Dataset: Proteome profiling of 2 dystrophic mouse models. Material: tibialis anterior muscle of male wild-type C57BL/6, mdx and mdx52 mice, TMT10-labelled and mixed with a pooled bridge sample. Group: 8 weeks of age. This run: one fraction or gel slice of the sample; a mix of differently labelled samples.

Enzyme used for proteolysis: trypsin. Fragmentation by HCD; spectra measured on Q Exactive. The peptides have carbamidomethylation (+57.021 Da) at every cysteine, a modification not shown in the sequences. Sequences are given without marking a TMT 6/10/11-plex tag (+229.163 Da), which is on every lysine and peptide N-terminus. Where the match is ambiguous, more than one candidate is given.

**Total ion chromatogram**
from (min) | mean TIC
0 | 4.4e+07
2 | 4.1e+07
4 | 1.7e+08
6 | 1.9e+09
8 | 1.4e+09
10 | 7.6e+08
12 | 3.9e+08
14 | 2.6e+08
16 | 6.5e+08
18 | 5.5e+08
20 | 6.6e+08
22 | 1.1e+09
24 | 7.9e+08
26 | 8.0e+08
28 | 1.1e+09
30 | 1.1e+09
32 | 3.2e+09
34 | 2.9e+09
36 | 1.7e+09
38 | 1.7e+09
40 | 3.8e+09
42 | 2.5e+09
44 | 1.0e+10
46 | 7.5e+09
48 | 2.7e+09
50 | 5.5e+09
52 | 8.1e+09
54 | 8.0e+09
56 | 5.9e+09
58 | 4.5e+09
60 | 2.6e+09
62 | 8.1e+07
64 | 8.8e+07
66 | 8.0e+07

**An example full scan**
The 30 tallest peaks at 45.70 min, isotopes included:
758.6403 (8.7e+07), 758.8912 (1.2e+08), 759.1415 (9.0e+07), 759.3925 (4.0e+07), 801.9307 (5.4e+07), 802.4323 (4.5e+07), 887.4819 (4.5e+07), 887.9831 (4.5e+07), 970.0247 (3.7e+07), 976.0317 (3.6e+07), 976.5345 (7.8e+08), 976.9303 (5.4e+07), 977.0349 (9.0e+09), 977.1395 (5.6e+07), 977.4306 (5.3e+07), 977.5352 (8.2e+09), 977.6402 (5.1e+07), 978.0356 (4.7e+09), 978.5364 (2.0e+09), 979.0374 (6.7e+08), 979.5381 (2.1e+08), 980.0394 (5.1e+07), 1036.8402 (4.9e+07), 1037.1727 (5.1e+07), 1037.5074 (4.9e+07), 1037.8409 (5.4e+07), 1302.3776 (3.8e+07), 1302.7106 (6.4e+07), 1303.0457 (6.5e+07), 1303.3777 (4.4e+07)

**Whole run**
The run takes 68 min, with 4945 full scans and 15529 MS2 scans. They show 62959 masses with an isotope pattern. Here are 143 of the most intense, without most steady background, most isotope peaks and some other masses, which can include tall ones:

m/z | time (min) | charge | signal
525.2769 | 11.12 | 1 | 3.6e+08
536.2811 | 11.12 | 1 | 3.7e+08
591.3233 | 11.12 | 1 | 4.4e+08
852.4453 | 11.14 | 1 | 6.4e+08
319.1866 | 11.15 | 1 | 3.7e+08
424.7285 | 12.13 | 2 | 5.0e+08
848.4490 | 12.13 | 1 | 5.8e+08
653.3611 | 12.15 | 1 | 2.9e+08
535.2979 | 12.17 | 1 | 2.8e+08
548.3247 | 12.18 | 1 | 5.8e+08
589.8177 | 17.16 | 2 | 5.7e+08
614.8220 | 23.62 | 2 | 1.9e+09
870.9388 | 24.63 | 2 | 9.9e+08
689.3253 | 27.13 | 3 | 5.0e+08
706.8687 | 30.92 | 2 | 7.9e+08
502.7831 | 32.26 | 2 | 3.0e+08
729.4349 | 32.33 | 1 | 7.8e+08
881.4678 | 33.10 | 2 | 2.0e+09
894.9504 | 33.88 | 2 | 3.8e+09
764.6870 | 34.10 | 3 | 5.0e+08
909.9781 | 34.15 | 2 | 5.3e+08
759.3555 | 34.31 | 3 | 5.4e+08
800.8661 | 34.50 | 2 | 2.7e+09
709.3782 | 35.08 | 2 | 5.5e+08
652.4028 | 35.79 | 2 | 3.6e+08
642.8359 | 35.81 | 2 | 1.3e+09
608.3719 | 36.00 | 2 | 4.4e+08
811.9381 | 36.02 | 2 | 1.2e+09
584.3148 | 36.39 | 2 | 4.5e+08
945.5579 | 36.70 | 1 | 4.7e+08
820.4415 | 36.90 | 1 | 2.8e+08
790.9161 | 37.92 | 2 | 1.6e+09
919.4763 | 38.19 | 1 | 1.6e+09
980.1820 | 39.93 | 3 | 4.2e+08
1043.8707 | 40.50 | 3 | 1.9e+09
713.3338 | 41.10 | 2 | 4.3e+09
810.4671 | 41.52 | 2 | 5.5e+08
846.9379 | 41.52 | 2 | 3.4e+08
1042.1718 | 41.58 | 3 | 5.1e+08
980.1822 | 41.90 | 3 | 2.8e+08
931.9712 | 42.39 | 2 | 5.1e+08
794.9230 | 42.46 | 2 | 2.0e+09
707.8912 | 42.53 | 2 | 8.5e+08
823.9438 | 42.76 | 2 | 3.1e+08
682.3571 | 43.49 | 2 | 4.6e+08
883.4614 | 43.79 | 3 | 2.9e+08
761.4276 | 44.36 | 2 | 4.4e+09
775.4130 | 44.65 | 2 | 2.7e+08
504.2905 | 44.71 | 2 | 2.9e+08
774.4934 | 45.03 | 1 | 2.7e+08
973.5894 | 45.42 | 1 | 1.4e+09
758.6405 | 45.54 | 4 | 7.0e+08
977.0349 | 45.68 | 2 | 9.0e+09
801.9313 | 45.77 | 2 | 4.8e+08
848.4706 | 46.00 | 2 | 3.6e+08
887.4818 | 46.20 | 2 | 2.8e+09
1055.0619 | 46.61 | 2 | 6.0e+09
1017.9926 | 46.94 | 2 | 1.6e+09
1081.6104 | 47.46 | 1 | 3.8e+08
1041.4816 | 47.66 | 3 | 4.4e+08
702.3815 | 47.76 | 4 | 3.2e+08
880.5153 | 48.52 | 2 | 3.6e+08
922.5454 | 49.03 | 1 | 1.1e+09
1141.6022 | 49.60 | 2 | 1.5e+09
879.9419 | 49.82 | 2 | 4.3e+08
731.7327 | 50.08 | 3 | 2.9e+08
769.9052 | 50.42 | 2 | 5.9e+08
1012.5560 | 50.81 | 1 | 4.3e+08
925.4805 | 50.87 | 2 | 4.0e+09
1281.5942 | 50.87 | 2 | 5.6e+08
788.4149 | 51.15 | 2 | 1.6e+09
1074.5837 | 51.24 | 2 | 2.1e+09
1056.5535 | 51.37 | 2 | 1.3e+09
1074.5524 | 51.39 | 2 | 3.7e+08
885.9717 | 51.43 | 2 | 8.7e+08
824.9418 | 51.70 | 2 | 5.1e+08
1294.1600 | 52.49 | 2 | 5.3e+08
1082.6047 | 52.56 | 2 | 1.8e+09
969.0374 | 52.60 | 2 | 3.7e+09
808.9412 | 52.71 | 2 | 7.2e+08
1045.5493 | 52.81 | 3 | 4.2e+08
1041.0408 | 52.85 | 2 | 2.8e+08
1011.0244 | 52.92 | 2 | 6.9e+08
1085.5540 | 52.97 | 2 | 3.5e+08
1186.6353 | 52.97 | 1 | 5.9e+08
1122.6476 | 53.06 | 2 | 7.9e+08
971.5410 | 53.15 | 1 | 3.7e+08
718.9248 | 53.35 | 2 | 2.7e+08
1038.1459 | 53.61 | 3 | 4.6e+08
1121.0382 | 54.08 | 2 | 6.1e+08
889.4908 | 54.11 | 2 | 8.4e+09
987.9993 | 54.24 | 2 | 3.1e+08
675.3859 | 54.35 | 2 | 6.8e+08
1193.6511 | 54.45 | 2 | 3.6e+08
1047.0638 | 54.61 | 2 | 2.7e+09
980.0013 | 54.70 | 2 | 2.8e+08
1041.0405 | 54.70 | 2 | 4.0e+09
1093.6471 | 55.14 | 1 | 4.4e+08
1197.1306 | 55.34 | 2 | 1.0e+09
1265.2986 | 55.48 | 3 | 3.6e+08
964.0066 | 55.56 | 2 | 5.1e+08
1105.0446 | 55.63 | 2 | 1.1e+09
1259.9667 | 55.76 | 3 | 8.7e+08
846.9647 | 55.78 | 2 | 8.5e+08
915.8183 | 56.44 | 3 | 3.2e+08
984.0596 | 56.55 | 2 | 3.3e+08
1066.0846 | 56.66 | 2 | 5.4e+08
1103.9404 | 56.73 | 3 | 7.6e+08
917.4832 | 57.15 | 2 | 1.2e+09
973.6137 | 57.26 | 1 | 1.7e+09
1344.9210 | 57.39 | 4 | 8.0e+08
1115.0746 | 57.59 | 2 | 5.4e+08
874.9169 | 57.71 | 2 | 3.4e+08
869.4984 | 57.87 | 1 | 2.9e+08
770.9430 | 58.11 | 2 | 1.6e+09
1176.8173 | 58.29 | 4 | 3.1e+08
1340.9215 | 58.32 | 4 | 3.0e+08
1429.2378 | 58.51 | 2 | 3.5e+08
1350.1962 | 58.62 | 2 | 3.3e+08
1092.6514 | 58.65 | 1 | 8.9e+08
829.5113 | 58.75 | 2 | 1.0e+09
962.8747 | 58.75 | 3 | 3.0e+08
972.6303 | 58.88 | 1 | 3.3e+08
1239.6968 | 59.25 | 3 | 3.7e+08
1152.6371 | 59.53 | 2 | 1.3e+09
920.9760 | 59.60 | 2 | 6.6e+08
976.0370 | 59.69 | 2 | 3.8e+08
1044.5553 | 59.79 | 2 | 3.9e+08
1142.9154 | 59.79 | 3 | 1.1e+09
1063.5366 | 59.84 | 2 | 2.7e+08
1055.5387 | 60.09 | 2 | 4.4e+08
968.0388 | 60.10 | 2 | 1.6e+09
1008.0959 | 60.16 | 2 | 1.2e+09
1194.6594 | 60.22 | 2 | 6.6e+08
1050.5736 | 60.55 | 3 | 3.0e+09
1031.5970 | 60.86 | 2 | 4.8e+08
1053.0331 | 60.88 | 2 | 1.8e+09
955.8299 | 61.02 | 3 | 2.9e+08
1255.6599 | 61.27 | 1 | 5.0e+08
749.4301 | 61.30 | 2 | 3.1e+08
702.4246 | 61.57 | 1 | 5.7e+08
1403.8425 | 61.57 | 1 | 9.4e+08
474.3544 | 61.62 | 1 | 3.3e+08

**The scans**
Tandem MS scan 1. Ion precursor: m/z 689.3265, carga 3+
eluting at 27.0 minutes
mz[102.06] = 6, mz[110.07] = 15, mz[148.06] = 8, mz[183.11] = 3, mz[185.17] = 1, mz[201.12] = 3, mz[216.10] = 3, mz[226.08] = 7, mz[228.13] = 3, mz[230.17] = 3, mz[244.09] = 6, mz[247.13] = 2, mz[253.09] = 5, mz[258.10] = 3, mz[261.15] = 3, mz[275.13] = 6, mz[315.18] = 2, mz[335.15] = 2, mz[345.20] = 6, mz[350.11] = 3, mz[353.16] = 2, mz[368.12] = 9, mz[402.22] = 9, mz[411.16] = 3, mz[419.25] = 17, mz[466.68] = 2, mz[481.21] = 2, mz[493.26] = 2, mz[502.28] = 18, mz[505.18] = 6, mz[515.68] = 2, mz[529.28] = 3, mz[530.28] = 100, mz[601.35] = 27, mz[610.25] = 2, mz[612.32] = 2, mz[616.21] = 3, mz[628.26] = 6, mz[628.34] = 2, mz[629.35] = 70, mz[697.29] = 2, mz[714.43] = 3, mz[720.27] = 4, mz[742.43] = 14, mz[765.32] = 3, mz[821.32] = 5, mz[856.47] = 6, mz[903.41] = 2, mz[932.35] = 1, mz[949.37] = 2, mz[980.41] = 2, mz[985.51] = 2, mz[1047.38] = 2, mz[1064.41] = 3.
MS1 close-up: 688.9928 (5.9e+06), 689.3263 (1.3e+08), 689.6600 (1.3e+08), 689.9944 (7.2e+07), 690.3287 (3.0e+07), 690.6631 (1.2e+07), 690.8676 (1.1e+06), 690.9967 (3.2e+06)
Ion assignments:
| m/z | ion |
|---|---|
| 148.06 | y1 +E |
| 261.15 | y2 +L |
| 628.26 | y5 +HDD |
| 765.32 | y6 +H |
| 980.41 | y8 +SQ |
| 345.20 | b1 +D |
| 402.22 | b2 +G |
| 530.28 | b3 +Q |
| 629.35 | b4 +V |
| 742.43 | b5 +I |
| 856.47 | b6 +N |
| 985.51 | b7 +E |
| 903.41 | b14 2+ |
| 610.25 | y5-H2O |
| 612.32 | b4-NH3 |
| 502.28 | a3 |
| 601.35 | a4 |
| 714.43 | a5 |
| 216.10 | int. SQ |
| 226.08 | int. NE-H2O |
| 228.13 | int. QV |
| 244.09 | int. NE |
| 247.13 | int. HH-CO |
| 253.09 | int. HD |
| 275.13 | int. HH |
| 335.15 | int. SQH-H2O |
| 353.16 | int. SQH |
| 368.12 | int. HDD |
| 481.21 | int. HDDL |
| 505.18 | int. HHDD |
| 102.06 | E immonium |
| 110.07 | H immonium |
| 230.17 | tag ion |
Possible sequences:
  DGQVINETSQHHDDLE 99%
From: Vimentin (Vim, P20152)

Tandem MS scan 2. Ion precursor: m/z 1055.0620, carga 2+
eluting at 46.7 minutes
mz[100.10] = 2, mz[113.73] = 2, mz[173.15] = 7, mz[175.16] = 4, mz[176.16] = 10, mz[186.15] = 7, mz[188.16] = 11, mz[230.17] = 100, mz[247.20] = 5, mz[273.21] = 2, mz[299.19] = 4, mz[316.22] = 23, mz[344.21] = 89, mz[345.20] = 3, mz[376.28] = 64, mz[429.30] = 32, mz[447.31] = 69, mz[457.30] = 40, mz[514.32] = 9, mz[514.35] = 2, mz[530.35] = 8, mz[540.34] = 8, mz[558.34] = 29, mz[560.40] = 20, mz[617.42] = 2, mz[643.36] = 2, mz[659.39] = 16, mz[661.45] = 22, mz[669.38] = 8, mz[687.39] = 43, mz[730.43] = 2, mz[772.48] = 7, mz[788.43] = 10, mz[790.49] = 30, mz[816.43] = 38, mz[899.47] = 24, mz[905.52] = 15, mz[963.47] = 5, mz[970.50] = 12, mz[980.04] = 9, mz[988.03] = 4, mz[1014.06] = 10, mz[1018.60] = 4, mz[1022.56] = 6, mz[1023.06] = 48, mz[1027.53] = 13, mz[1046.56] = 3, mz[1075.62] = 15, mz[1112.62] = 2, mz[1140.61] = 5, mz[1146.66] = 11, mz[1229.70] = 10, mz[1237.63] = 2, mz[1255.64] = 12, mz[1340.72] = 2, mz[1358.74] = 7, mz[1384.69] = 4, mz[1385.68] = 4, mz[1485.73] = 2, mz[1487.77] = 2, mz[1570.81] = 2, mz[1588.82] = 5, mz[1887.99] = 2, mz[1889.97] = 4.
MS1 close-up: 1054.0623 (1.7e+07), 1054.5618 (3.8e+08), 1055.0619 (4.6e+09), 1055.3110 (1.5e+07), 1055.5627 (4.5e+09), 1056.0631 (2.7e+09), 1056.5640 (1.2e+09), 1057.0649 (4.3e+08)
Ion assignments:
| m/z | ion |
|---|---|
| 376.28 | y1 +K |
| 447.31 | y2 +A |
| 560.40 | y3 +I |
| 661.45 | y4 +T |
| 790.49 | y5 +E |
| 905.52 | y6 +D |
| 1018.60 | y7 +L |
| 1075.62 | y8 +G |
| 1146.66 | y9 +A |
| 344.21 | b1 +N |
| 457.30 | b2 +L |
| 558.34 | b3 +T |
| 687.39 | b4 +E |
| 816.43 | b5 +E |
| 963.47 | b6 +M[Oxidation] |
| 772.48 | y5-H2O |
| 1229.70 | y10-CH4SO |
| 1358.74 | y11-CH4SO |
| 1588.82 | y13-CH4SO |
| 540.34 | b3-H2O |
| 669.38 | b4-H2O |
| 899.47 | b6-CH4SO |
| 970.50 | b7-CH4SO |
| 1027.53 | b8-CH4SO |
| 1140.61 | b9-CH4SO |
| 1255.64 | b10-CH4SO |
| 1384.69 | b11-CH4SO |
| 1485.73 | b12-CH4SO |
| 316.22 | a1 |
| 429.30 | a2 |
| 530.35 | a3 |
| 659.39 | a4 |
| 788.43 | a5 |
| 1023.06 | precursor-CH4SO 2+ |
| 1046.56 | precursor-NH3 2+ |
| 230.17 | tag ion |
| 1385.68 | b11-CH4SO isotope |
Possible sequences:
  NLTEEM[Oxidation]AGLDETIAK 99%
From: Myosin-1 (Myh1, Q5SX40) (or a close relative)

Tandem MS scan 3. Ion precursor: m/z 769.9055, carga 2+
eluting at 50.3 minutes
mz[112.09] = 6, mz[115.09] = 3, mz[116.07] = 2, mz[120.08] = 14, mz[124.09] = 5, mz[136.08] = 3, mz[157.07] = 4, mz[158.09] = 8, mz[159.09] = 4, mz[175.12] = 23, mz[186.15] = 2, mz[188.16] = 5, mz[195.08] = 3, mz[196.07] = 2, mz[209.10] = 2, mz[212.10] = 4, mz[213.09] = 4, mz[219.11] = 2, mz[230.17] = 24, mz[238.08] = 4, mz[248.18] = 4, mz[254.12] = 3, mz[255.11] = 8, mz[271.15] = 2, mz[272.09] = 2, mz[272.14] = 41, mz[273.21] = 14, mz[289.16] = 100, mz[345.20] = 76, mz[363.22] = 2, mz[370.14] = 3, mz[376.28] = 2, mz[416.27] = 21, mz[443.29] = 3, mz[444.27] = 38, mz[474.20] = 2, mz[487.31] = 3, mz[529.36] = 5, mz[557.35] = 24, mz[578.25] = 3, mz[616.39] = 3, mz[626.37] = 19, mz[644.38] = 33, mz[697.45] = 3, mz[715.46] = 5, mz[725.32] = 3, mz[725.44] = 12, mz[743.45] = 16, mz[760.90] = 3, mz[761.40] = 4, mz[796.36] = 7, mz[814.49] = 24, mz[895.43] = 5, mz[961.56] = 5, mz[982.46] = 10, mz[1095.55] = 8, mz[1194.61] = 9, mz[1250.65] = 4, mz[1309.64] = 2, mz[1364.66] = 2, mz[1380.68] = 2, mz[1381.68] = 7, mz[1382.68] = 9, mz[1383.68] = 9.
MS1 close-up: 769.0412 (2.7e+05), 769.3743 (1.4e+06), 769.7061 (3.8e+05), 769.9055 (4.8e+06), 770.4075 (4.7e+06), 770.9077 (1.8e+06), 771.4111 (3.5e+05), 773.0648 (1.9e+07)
Ion assignments:
| m/z | ion |
|---|---|
| 175.12 | y1 +R |
| 289.16 | y2 +N |
| 578.25 | y5 +SSD |
| 725.32 | y6 +F |
| 796.36 | y7 +A |
| 895.43 | y8 +V |
| 982.46 | y9 +S |
| 1095.55 | y10 +L |
| 1194.61 | y11 +V |
| 345.20 | b1 +D |
| 444.27 | b2 +V |
| 557.35 | b3 +L |
| 644.38 | b4 +S |
| 743.45 | b5 +V |
| 814.49 | b6 +A |
| 961.56 | b7 +F |
| 1250.65 | b10 +SSD |
| 158.09 | y1-NH3 |
| 271.15 | y2-H2O |
| 272.14 | y2-NH3 |
| 474.20 | y4-NH3 |
| 626.37 | b4-H2O |
| 725.44 | b5-H2O |
| 416.27 | a2 |
| 529.36 | a3 |
| 616.39 | a4 |
| 715.46 | a5 |
| 760.90 | precursor-H2O 2+ |
| 761.40 | precursor-NH3 2+ |
| 219.11 | int. AF |
| 112.09 | R-NH3 immonium |
| 120.08 | F immonium |
| 230.17 | tag ion |
Possible sequences:
  DVLSVAFSSDNR 99%
From: Small ribosomal subunit protein RACK1 (Rack1, P68040)

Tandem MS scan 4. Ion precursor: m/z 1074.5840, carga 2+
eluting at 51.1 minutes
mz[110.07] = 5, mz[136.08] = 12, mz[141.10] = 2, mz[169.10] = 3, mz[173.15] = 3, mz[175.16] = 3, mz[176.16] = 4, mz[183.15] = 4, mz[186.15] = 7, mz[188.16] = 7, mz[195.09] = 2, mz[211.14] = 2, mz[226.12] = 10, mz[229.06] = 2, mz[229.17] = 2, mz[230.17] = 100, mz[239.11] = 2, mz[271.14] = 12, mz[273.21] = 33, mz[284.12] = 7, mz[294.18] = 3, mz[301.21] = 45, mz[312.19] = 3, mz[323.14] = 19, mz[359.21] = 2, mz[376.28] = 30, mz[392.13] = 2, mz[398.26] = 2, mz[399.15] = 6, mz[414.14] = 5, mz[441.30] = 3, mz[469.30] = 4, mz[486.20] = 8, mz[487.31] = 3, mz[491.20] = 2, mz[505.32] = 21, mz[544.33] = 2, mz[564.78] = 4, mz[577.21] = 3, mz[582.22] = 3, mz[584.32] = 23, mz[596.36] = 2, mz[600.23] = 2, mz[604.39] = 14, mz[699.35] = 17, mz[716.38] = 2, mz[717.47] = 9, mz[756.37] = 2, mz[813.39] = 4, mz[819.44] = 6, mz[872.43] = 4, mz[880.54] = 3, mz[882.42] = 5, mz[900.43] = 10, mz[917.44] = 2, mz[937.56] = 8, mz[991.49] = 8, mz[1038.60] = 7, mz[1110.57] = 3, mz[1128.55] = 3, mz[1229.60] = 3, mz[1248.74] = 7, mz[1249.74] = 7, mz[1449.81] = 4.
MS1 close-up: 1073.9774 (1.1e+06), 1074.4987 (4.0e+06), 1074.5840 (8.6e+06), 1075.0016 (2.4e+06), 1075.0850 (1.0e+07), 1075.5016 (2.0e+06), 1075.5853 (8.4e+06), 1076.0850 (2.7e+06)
Ion assignments:
| m/z | ion |
|---|---|
| 376.28 | y1 +K |
| 505.32 | y2 +E |
| 604.39 | y3 +V |
| 717.47 | y4 +L |
| 880.54 | y5 +Y |
| 937.56 | y6 +G |
| 1038.60 | y7 +T |
| 1248.74 | y9 +PI |
| 1449.81 | y12 +GGS |
| 301.21 | b1 +A |
| 398.26 | b2 +P |
| 469.30 | b3 +A |
| 584.32 | b4 +D |
| 699.35 | b5 +D |
| 756.37 | b6 +G |
| 813.39 | b7 +G |
| 900.43 | b8 +S |
| 1110.57 | b10 +PI |
| 487.31 | y2-H2O |
| 882.42 | b8-H2O |
| 273.21 | a1 |
| 441.30 | a3 |
| 872.43 | a8 |
| 141.10 | int. PA-CO |
| 169.10 | int. PA |
| 183.15 | int. PI-CO |
| 211.14 | int. PI |
| 284.12 | int. PAD |
| 294.18 | int. PIT-H2O |
| 312.19 | int. PIT |
| 399.15 | int. PADD |
| 136.08 | Y immonium |
| 230.17 | tag ion |
| 1249.74 | y9 isotope |
Possible sequences:
  APADDGGSPITGYLVEK 99%
From: Titin (Ttn, A2ASS6)

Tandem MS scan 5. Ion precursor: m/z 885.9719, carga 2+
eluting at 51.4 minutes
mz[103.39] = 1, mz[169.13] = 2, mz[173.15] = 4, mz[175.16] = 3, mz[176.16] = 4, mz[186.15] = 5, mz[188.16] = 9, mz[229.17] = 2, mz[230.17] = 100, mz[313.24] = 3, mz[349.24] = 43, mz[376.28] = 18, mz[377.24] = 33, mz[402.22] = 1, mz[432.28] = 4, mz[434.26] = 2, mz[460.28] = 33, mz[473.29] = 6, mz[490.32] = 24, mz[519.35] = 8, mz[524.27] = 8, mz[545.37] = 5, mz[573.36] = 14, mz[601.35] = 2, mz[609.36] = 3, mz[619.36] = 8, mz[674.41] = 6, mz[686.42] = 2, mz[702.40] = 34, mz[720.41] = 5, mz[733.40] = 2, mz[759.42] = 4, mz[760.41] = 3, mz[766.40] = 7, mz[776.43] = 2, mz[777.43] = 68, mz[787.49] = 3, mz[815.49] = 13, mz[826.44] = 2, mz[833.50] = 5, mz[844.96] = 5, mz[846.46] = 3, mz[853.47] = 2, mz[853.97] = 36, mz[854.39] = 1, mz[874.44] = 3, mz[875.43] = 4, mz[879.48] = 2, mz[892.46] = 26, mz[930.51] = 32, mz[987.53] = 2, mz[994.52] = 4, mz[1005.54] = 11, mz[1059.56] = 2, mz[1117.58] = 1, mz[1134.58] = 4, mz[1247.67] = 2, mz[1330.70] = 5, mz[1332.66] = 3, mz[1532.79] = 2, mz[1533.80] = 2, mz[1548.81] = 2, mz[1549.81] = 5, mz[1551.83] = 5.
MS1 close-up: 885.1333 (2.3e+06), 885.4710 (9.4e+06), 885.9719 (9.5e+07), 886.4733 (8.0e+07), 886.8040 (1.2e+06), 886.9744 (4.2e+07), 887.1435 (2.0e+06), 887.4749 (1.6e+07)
Ion assignments:
| m/z | ion |
|---|---|
| 376.28 | y1 +K |
| 490.32 | y2 +N |
| 619.36 | y3 +E |
| 720.41 | y4 +T |
| 777.43 | y5 +G |
| 892.46 | y6 +D |
| 1005.54 | y7 +L |
| 1134.58 | y8 +E |
| 1247.67 | y9 +I |
| 377.24 | b1 +F |
| 524.27 | b2 +M[Oxidation] |
| 766.40 | b4 +IE |
| 879.48 | b5 +L |
| 994.52 | b6 +D |
| 473.29 | y2-NH3 |
| 601.35 | y3-H2O |
| 702.40 | y4-H2O |
| 759.42 | y5-H2O |
| 760.41 | y5-NH3 |
| 874.44 | y6-H2O |
| 875.43 | y6-NH3 |
| 987.53 | y7-H2O |
| 1330.70 | y10-CH4SO |
| 460.28 | b2-CH4SO |
| 573.36 | b3-CH4SO |
| 815.49 | b5-CH4SO |
| 930.51 | b6-CH4SO |
| 349.24 | a1 |
| 609.36 | a3 |
| 853.97 | precursor-CH4SO 2+ |
| 230.17 | tag ion |
Possible sequences:
  FM[Oxidation]IELDGTENK 99%
From: Beta-enolase (Eno3, P21550)

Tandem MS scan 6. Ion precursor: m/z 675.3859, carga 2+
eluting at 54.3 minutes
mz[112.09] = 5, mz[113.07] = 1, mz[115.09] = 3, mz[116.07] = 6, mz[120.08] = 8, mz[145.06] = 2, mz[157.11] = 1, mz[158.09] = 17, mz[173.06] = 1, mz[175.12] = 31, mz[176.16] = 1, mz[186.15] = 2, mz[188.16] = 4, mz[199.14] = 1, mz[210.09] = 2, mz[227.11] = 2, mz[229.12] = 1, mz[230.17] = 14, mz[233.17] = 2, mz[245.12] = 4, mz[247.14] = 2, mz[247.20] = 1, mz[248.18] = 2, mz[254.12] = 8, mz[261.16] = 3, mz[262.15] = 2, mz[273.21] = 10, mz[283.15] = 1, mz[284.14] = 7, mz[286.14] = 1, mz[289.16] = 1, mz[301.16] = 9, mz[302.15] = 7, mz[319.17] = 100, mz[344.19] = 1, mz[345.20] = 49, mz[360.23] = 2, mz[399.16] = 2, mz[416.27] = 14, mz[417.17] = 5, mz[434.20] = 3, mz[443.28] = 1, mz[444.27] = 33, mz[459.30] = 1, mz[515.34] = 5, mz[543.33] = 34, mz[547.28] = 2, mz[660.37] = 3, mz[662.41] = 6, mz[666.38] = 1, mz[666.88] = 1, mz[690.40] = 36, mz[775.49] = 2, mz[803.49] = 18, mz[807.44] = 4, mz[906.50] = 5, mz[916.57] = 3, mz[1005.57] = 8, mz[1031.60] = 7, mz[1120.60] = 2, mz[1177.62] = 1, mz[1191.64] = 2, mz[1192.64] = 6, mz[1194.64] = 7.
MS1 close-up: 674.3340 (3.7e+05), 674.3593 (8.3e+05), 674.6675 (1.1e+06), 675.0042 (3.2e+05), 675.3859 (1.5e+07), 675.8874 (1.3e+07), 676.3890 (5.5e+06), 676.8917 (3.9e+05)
Ion assignments:
| m/z | ion |
|---|---|
| 175.12 | y1 +R |
| 262.15 | y2 +S |
| 319.17 | y3 +G |
| 434.20 | y4 +D |
| 547.28 | y5 +I |
| 660.37 | y6 +L |
| 807.44 | y7 +F |
| 906.50 | y8 +V |
| 1005.57 | y9 +V |
| 345.20 | b1 +D |
| 444.27 | b2 +V |
| 543.33 | b3 +V |
| 690.40 | b4 +F |
| 803.49 | b5 +L |
| 916.57 | b6 +I |
| 1031.60 | b7 +D |
| 157.11 | y1-H2O |
| 158.09 | y1-NH3 |
| 245.12 | y2-NH3 |
| 301.16 | y3-H2O |
| 302.15 | y3-NH3 |
| 417.17 | y4-NH3 |
| 416.27 | a2 |
| 515.34 | a3 |
| 662.41 | a4 |
| 775.49 | a5 |
| 666.38 | precursor-H2O 2+ |
| 145.06 | int. GS |
| 173.06 | int. DG |
| 199.14 | int. VV |
| 229.12 | int. ID |
| 233.17 | int. FL-CO |
| 247.14 | int. VF |
| 261.16 | int. FL |
| 286.14 | int. IDG |
| 360.23 | int. VFL |
| 459.30 | int. VVFL |
| 112.09 | R-NH3 immonium |
| 120.08 | F immonium |
| 230.17 | tag ion |
| 666.88 | precursor-H2O 2+ isotope |
Possible sequences:
  DVVFLIDGSR 99%
From: Collagen, type VI, alpha 3 (Col6a3, J3QQ16)

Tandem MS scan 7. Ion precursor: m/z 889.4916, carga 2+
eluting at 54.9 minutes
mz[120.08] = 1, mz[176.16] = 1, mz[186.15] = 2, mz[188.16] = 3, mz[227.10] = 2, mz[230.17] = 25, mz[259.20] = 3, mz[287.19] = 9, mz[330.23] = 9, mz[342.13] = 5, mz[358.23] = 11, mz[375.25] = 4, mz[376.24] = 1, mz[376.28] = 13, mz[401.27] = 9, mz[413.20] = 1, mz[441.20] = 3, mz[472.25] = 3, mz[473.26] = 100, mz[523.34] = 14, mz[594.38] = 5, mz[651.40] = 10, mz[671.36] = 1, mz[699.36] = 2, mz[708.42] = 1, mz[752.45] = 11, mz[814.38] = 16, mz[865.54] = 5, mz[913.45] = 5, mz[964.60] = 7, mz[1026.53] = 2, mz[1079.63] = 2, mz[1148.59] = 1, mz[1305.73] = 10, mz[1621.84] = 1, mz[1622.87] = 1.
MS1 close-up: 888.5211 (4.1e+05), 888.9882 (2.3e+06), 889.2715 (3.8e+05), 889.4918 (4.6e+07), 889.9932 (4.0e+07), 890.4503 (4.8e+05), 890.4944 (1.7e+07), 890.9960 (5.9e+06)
Ion assignments:
| m/z | ion |
|---|---|
| 376.28 | y1 +K |
| 523.34 | y2 +F |
| 594.38 | y3 +A |
| 651.40 | y4 +G |
| 752.45 | y5 +T |
| 865.54 | y6 +I |
| 964.60 | y7 +V |
| 1079.63 | y8 +D |
| 1305.73 | y10 +PE |
| 287.19 | b1 +G |
| 358.23 | b2 +A |
| 473.26 | b3 +D |
| 699.36 | b5 +PE |
| 814.38 | b6 +D |
| 913.45 | b7 +V |
| 1026.53 | b8 +I |
| 259.20 | a1 |
| 330.23 | a2 |
| 671.36 | a5 |
| 227.10 | int. PE |
| 342.13 | int. DPE |
| 441.20 | int. PEDV |
| 120.08 | F immonium |
| 230.17 | tag ion |
Possible sequences:
  GADPEDVITGAFK 99%
From: Myosin regulatory light chain 11 (Myl11, P97457)

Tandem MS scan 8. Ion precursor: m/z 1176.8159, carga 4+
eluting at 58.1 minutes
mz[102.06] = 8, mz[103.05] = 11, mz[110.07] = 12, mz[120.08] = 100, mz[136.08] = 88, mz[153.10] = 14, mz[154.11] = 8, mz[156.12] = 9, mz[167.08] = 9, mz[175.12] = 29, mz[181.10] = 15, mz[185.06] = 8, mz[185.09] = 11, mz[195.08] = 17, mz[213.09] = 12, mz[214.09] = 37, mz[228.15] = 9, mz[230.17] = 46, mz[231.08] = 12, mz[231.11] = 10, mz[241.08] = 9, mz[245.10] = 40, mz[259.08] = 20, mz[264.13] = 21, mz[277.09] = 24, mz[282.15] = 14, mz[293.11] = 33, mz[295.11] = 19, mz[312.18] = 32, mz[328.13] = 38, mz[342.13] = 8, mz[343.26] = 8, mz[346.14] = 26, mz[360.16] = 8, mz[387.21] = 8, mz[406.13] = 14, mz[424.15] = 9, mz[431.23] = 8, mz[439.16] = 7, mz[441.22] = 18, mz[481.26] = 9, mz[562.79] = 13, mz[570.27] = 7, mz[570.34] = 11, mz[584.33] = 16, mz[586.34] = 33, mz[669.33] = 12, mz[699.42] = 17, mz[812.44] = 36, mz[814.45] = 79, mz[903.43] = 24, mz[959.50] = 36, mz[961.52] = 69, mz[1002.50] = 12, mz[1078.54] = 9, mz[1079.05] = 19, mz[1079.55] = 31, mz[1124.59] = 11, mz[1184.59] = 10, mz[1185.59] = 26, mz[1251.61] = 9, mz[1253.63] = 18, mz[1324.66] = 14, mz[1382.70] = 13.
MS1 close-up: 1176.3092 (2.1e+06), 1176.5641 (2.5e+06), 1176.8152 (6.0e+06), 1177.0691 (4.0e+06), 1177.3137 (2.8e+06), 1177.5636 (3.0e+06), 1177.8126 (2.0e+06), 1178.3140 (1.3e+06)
Ion assignments:
| m/z | ion |
|---|---|
| 175.12 | y1 +R |
| 312.18 | y2 +H |
| 441.22 | y3 +E |
| 570.27 | y4 +E |
| 669.33 | y5 +V |
| 903.43 | y7 +SF |
| 1002.50 | y8 +V |
| 1079.55 | y16 2+ |
| 1185.59 | y18 2+ +PD |
| 343.26 | b1 +L |
| 586.34 | b3 +NE |
| 699.42 | b4 +I |
| 814.45 | b5 +D |
| 961.52 | b6 +F |
| 1124.59 | b7 +Y |
| 1253.63 | b8 +E |
| 1324.66 | b9 +A |
| 185.09 | int. PD-CO |
| 213.09 | int. PD |
| 245.10 | int. PM[Oxidation] |
| 259.08 | int. M[Oxidation]E-H2O |
| 277.09 | int. M[Oxidation]E |
| 293.11 | int. YE |
| 295.11 | int. FM[Oxidation] |
| 328.13 | int. PM[Oxidation]T-H2O |
| 346.14 | int. PM[Oxidation]T |
| 406.13 | int. M[Oxidation]EE |
| 424.15 | int. FM[Oxidation]E |
| 570.34 | int. PDK |
| 102.06 | E immonium |
| 110.07 | H immonium |
| 120.08 | F immonium |
| 136.08 | Y immonium |
| 230.17 | tag ion |
Possible sequences:
  LNEIDFYEAFM[Oxidation]EEPM[Oxidation]TIPDKPNSEEEIVSFVEEHR 99%
From: Calsequestrin-1 (Casq1, O09165)

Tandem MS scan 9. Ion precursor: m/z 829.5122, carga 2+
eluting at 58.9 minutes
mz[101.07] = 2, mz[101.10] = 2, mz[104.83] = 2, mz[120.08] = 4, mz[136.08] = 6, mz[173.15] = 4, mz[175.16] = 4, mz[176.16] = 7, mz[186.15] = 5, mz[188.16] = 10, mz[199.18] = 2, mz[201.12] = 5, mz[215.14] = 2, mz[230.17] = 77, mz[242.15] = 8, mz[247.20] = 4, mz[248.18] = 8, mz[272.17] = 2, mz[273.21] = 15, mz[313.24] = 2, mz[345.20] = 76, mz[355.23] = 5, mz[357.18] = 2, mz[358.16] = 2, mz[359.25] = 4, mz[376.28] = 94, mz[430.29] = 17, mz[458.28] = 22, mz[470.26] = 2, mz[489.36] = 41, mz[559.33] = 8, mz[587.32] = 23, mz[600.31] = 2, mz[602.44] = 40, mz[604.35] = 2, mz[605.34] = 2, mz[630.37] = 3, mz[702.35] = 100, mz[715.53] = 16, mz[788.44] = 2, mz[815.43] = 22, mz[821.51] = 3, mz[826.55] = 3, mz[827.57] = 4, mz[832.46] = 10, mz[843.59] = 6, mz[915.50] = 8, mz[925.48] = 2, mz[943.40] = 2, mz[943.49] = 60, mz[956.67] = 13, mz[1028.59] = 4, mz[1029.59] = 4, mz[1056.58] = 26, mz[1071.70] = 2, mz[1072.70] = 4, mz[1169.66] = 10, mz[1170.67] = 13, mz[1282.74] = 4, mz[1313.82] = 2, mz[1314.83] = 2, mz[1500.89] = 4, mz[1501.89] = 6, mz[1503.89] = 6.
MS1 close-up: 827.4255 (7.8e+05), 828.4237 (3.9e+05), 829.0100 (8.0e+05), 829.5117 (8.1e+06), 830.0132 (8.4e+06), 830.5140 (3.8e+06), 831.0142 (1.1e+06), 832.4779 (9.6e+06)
Ion assignments:
| m/z | ion |
|---|---|
| 376.28 | y1 +K |
| 489.36 | y2 +I |
| 602.44 | y3 +L |
| 715.53 | y4 +I |
| 843.59 | y5 +Q |
| 956.67 | y6 +L |
| 1071.70 | y7 +D |
| 1313.82 | y9 +LE |
| 345.20 | b1 +D |
| 458.28 | b2 +L |
| 587.32 | b3 +E |
| 702.35 | b4 +D |
| 815.43 | b5 +L |
| 943.49 | b6 +Q |
| 1056.58 | b7 +I |
| 1169.66 | b8 +L |
| 1282.74 | b9 +I |
| 359.25 | y1-NH3 |
| 826.55 | y5-NH3 |
| 925.48 | b6-H2O |
| 430.29 | a2 |
| 559.33 | a3 |
| 915.50 | a6 |
| 1028.59 | a7 |
| 242.15 | int. LQ |
| 355.23 | int. LQI |
| 357.18 | int. DLQ |
| 358.16 | int. LED |
| 470.26 | int. DLQI |
| 101.07 | Q immonium |
| 230.17 | tag ion |
| 1029.59 | a7 isotope |
| 1170.67 | b8 isotope |
| 1314.83 | y9 isotope |
Possible sequences:
  DLEDLQILIK 99%
From: Aconitate hydratase, mitochondrial (Aco2, Q99KI0)

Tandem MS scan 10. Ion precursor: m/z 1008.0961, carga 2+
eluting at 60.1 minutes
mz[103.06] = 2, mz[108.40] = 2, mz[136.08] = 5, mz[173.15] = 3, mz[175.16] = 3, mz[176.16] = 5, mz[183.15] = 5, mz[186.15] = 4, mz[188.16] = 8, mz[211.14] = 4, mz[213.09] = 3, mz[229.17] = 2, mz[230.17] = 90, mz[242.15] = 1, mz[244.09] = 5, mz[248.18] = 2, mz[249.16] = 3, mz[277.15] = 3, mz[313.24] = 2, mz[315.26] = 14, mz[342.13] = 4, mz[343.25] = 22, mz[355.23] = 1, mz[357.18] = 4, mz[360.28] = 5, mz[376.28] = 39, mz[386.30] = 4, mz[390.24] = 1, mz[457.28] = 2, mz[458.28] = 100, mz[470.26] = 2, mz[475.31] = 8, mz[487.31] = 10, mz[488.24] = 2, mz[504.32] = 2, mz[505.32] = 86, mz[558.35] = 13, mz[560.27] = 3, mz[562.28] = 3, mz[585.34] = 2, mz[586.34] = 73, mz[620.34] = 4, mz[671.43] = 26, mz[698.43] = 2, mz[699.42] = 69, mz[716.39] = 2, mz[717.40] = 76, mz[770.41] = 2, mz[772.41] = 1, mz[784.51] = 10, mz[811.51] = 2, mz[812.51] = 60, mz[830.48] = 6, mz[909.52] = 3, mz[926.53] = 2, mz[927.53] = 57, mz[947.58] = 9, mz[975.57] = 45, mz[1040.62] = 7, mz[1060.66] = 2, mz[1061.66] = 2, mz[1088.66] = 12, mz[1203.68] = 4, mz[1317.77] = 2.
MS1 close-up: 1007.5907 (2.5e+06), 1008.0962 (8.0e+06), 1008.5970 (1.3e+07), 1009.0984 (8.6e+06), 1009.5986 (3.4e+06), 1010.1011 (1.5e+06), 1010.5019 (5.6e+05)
Ion assignments:
| m/z | ion |
|---|---|
| 376.28 | y1 +K |
| 505.32 | y2 +E |
| 620.34 | y3 +D |
| 717.40 | y4 +P |
| 830.48 | y5 +L |
| 927.53 | y6 +P |
| 1040.62 | y7 +I |
| 1203.68 | y8 +Y |
| 343.25 | b1 +L |
| 458.28 | b2 +D |
| 586.34 | b3 +Q |
| 699.42 | b4 +L |
| 812.51 | b5 +I |
| 975.57 | b6 +Y |
| 1088.66 | b7 +I |
| 487.31 | y2-H2O |
| 909.52 | y6-H2O |
| 315.26 | a1 |
| 558.35 | a3 |
| 671.43 | a4 |
| 784.51 | a5 |
| 947.58 | a6 |
| 1060.66 | a7 |
| 183.15 | int. IP-CO |
| 211.14 | int. IP |
| 213.09 | int. PD |
| 242.15 | int. QL |
| 244.09 | int. DQ |
| 249.16 | int. IY-CO |
| 277.15 | int. IY |
| 342.13 | int. PDE |
| 355.23 | int. QLI |
| 357.18 | int. DQL |
| 390.24 | int. LIY |
| 470.26 | int. DQLI |
| 136.08 | Y immonium |
| 230.17 | tag ion |
Possible sequences:
  LDQLIYIPLPDEK 99%
From: Transitional endoplasmic reticulum ATPase (Vcp, Q01853)

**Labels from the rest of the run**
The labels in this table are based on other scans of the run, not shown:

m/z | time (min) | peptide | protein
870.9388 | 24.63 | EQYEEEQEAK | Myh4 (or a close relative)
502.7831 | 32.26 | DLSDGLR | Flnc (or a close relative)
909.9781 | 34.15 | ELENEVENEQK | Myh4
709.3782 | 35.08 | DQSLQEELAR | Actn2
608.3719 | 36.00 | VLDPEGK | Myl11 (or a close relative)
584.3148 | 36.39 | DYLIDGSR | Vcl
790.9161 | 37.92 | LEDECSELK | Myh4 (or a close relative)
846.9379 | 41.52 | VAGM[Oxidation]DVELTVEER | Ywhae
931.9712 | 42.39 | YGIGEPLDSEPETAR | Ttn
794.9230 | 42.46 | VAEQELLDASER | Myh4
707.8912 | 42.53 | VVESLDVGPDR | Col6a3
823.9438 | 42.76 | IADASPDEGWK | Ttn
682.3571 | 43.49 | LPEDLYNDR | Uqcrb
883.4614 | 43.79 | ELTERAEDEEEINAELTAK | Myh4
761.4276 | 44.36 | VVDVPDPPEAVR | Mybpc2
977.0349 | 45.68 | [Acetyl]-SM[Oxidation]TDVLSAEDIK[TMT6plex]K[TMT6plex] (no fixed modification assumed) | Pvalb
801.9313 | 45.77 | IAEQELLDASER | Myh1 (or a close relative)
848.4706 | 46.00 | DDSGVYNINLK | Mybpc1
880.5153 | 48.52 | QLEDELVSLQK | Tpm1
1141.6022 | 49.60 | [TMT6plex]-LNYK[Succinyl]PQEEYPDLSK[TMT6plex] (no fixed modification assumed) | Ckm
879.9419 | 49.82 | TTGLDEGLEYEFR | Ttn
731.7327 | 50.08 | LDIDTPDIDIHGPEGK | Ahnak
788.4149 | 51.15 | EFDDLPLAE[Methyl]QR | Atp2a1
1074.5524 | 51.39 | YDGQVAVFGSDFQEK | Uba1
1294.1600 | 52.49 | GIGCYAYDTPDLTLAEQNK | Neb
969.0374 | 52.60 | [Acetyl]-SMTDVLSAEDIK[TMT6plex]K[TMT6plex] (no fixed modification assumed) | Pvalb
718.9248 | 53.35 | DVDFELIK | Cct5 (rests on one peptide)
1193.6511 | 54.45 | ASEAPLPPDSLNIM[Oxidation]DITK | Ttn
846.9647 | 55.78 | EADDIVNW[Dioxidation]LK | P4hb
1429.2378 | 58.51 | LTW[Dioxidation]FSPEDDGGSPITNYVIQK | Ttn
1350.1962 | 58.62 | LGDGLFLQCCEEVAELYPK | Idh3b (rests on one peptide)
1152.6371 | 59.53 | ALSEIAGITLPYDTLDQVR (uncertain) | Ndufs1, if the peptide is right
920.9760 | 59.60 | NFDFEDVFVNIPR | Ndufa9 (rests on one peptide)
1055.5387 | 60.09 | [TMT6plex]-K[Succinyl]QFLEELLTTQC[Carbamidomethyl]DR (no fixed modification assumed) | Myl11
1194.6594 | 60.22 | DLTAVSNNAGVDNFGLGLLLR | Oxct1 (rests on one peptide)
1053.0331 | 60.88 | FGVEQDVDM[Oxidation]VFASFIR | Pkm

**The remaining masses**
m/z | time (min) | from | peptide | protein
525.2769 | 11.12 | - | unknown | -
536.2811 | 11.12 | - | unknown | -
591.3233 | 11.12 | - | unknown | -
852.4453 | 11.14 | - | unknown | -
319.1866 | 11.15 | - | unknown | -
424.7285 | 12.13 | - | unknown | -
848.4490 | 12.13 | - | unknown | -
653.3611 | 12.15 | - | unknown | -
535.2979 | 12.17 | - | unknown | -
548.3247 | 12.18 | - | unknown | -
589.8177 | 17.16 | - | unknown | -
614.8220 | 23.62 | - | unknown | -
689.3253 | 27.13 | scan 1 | DGQVINETSQHHDDLE | Vim
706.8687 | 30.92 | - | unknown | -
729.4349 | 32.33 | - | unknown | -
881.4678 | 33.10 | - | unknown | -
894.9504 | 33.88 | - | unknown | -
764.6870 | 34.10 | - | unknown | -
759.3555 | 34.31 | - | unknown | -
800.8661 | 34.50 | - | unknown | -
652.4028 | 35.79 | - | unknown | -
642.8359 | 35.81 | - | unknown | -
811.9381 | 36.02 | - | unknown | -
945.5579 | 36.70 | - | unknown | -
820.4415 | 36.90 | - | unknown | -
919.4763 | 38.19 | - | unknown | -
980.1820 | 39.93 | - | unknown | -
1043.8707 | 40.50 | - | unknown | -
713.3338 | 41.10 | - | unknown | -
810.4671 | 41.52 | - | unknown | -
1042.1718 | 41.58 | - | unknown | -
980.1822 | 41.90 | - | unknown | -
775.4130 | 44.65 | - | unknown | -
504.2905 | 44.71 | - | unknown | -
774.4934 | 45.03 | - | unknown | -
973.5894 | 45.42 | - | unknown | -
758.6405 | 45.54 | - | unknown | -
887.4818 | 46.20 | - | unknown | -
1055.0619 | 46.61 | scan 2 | NLTEEM[Oxidation]AGLDETIAK | Myh1 (or a close relative)
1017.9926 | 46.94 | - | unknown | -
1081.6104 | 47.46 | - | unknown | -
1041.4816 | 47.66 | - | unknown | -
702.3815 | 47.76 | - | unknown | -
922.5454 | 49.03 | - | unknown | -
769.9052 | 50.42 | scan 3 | DVLSVAFSSDNR | Rack1
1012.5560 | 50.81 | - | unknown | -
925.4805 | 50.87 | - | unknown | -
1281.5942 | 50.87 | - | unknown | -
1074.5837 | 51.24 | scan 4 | APADDGGSPITGYLVEK | Ttn
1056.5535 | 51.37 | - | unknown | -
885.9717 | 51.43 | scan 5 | FM[Oxidation]IELDGTENK | Eno3
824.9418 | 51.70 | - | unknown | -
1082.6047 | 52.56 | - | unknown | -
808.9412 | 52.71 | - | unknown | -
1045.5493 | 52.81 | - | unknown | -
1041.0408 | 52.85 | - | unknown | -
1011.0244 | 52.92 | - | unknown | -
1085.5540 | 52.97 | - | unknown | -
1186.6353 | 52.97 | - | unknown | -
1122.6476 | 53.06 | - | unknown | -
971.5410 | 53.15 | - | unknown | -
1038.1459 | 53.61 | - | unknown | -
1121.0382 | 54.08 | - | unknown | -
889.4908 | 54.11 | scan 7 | GADPEDVITGAFK | Myl11
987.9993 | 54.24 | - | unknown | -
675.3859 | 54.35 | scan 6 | DVVFLIDGSR | Col6a3
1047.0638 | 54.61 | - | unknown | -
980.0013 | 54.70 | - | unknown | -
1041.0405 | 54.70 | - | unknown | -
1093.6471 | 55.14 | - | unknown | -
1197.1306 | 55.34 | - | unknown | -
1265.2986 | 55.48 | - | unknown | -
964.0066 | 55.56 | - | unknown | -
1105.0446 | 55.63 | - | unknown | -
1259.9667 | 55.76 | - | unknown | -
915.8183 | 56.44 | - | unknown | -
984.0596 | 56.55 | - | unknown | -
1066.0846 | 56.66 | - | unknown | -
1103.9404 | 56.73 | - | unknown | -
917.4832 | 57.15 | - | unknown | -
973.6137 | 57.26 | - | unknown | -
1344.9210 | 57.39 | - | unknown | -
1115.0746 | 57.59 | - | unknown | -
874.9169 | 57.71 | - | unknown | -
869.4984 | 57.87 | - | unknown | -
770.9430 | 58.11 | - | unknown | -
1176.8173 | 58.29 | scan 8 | LNEIDFYEAFM[Oxidation]EEPM[Oxidation]TIPDKPNSEEEIVSFVEEHR | Casq1
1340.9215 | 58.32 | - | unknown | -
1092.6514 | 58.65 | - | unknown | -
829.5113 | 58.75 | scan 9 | DLEDLQILIK | Aco2
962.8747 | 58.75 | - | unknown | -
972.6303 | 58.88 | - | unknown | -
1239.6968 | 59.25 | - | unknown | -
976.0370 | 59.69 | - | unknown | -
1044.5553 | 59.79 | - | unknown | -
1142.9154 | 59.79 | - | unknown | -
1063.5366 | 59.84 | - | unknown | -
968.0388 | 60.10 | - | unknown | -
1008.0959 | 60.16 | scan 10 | LDQLIYIPLPDEK | Vcp
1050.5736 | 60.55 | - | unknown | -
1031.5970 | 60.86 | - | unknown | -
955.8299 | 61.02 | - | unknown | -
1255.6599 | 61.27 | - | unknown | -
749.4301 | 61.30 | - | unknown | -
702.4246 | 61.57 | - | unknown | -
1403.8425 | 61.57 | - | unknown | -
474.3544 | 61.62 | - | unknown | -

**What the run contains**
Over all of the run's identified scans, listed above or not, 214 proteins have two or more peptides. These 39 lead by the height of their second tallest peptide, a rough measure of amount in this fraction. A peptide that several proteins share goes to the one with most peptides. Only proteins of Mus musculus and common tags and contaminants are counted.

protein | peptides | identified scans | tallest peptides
Myosin-4 (Myh4, Q5SX39) | 60 | 125 | 2.0e+09 1.6e+09 9.9e+08
Collagen, type VI, alpha 3 (Col6a3, J3QQ16) | 7 | 8 | 8.5e+08 6.8e+08 2.3e+07
Titin (Ttn, A2ASS6) | 119 | 173 | 2.1e+09 5.1e+08 4.3e+08
Myosin-1 (Myh1, Q5SX40) | 20 | 61 | 6.0e+09 4.8e+08 2.7e+08
Myosin regulatory light chain 11 (Myl11, P97457) | 13 | 26 | 8.4e+09 4.4e+08 4.4e+08
Sarcoplasmic/endoplasmic reticulum calcium ATPase 1 (Atp2a1, Q8R429) | 13 | 17 | 1.6e+09 3.9e+08 6.7e+07
Creatine kinase M-type (Ckm, P07310) | 9 | 14 | 1.5e+09 2.2e+08 1.2e+08
Filamin-C (Flnc, Q8VHX6) | 11 | 15 | 3.0e+08 1.9e+08 1.5e+08
Calsequestrin-1 (Casq1, O09165) | 5 | 6 | 3.1e+08 1.9e+08 3.7e+07
Tropomyosin alpha-1 chain (Tpm1, P58771) | 8 | 10 | 3.6e+08 1.5e+08 8.7e+07
Myosin-binding protein C, slow-type (Mybpc1, Q6P6L5) | 8 | 10 | 3.6e+08 1.4e+08 2.7e+07
Apolipoprotein A-I (Apoa1, Q00623) | 3 | 7 | 2.0e+08 1.3e+08 2.7e+06
Myosin-9 (Myh9, Q8VDD5) | 8 | 13 | 2.3e+08 9.8e+07 7.4e+07
Serine/arginine-rich splicing factor 1 (Srsf1, Q6PDM2) | 2 | 2 | 1.2e+08 9.1e+07
Keratin, type II cytoskeletal 1 (KRT1, P04264, Homo sapiens), a common contaminant | 3 | 7 | 1.9e+08 8.7e+07 3.1e+06
Alpha-actinin-2 (Actn2, Q9JI91) | 9 | 13 | 5.5e+08 8.6e+07 6.3e+07
Adenylate kinase isoenzyme 1 (Ak1, Q9R0Y5) | 4 | 5 | 8.4e+07 8.2e+07 2.7e+07
Fructose-bisphosphate aldolase A (Aldoa, P05064) | 7 | 9 | 1.6e+08 6.3e+07 5.0e+07
Glycogen debranching enzyme (Agl, F8VPN4) | 3 | 5 | 2.6e+08 6.1e+07 1.5e+07
Nebulin (Neb, A0A571BF58) | 24 | 26 | 5.3e+08 5.4e+07 3.4e+07
Actin, alpha skeletal muscle (Acta1, P68134) | 10 | 20 | 1.0e+09 5.4e+07 1.9e+07
Cytochrome b-c1 complex subunit 7 (Uqcrb, Q9D855) | 2 | 5 | 4.6e+08 4.8e+07
Basement membrane-specific heparan sulfate proteoglycan core protein (Hspg2, E9PZ16) | 3 | 4 | 2.3e+08 4.7e+07 8.4e+05
Pyruvate kinase PKM (Pkm, P52480) | 4 | 5 | 1.8e+09 4.4e+07 2.5e+06
Myosin light chain 1/3, skeletal muscle isoform (Myl1, P05977) | 5 | 8 | 1.0e+08 4.1e+07 2.3e+07
Vimentin (Vim, P20152) | 2 | 8 | 5.0e+08 3.8e+07
Ras GTPase-activating-like protein IQGAP1 (Iqgap1, Q9JKF1) | 4 | 7 | 4.8e+07 3.7e+07 2.0e+07
Synemin (Synm, Q70IV5) | 3 | 5 | 1.7e+08 3.7e+07 1.1e+07
Myeloid leukemia factor 1 (Mlf1, Q8JZS2) | 2 | 2 | 8.4e+07 3.5e+07
Troponin C, skeletal muscle (Tnnc2, P20801) | 7 | 8 | 4.6e+07 3.3e+07 2.1e+07
Nuclear protein localization protein 4 homolog (Nploc4, P60670) | 2 | 3 | 3.7e+07 3.3e+07
Beta-enolase (Eno3, P21550) | 4 | 7 | 8.7e+08 3.2e+07 8.6e+06
Myosin-3 (Myh3, P13541) | 2 | 2 | 3.6e+07 3.1e+07
Translationally-controlled tumor protein (Tpt1, P63028) | 3 | 4 | 5.7e+07 2.8e+07 9.4e+06
L-lactate dehydrogenase A chain (Ldha, P06151) | 3 | 3 | 9.2e+07 2.8e+07 1.3e+06
Spermine synthase (Sms, P97355) | 2 | 3 | 3.9e+07 2.8e+07
Alpha-actinin-3 (Actn3, O88990) | 12 | 14 | 2.9e+08 2.5e+07 2.1e+07
Cardiomyopathy-associated protein 5 (Cmya5, E9QLJ0) | 4 | 8 | 9.1e+07 2.5e+07 1.7e+07
Laminin subunit alpha-2 (Lama2, Q60675) | 2 | 4 | 2.8e+07 2.3e+07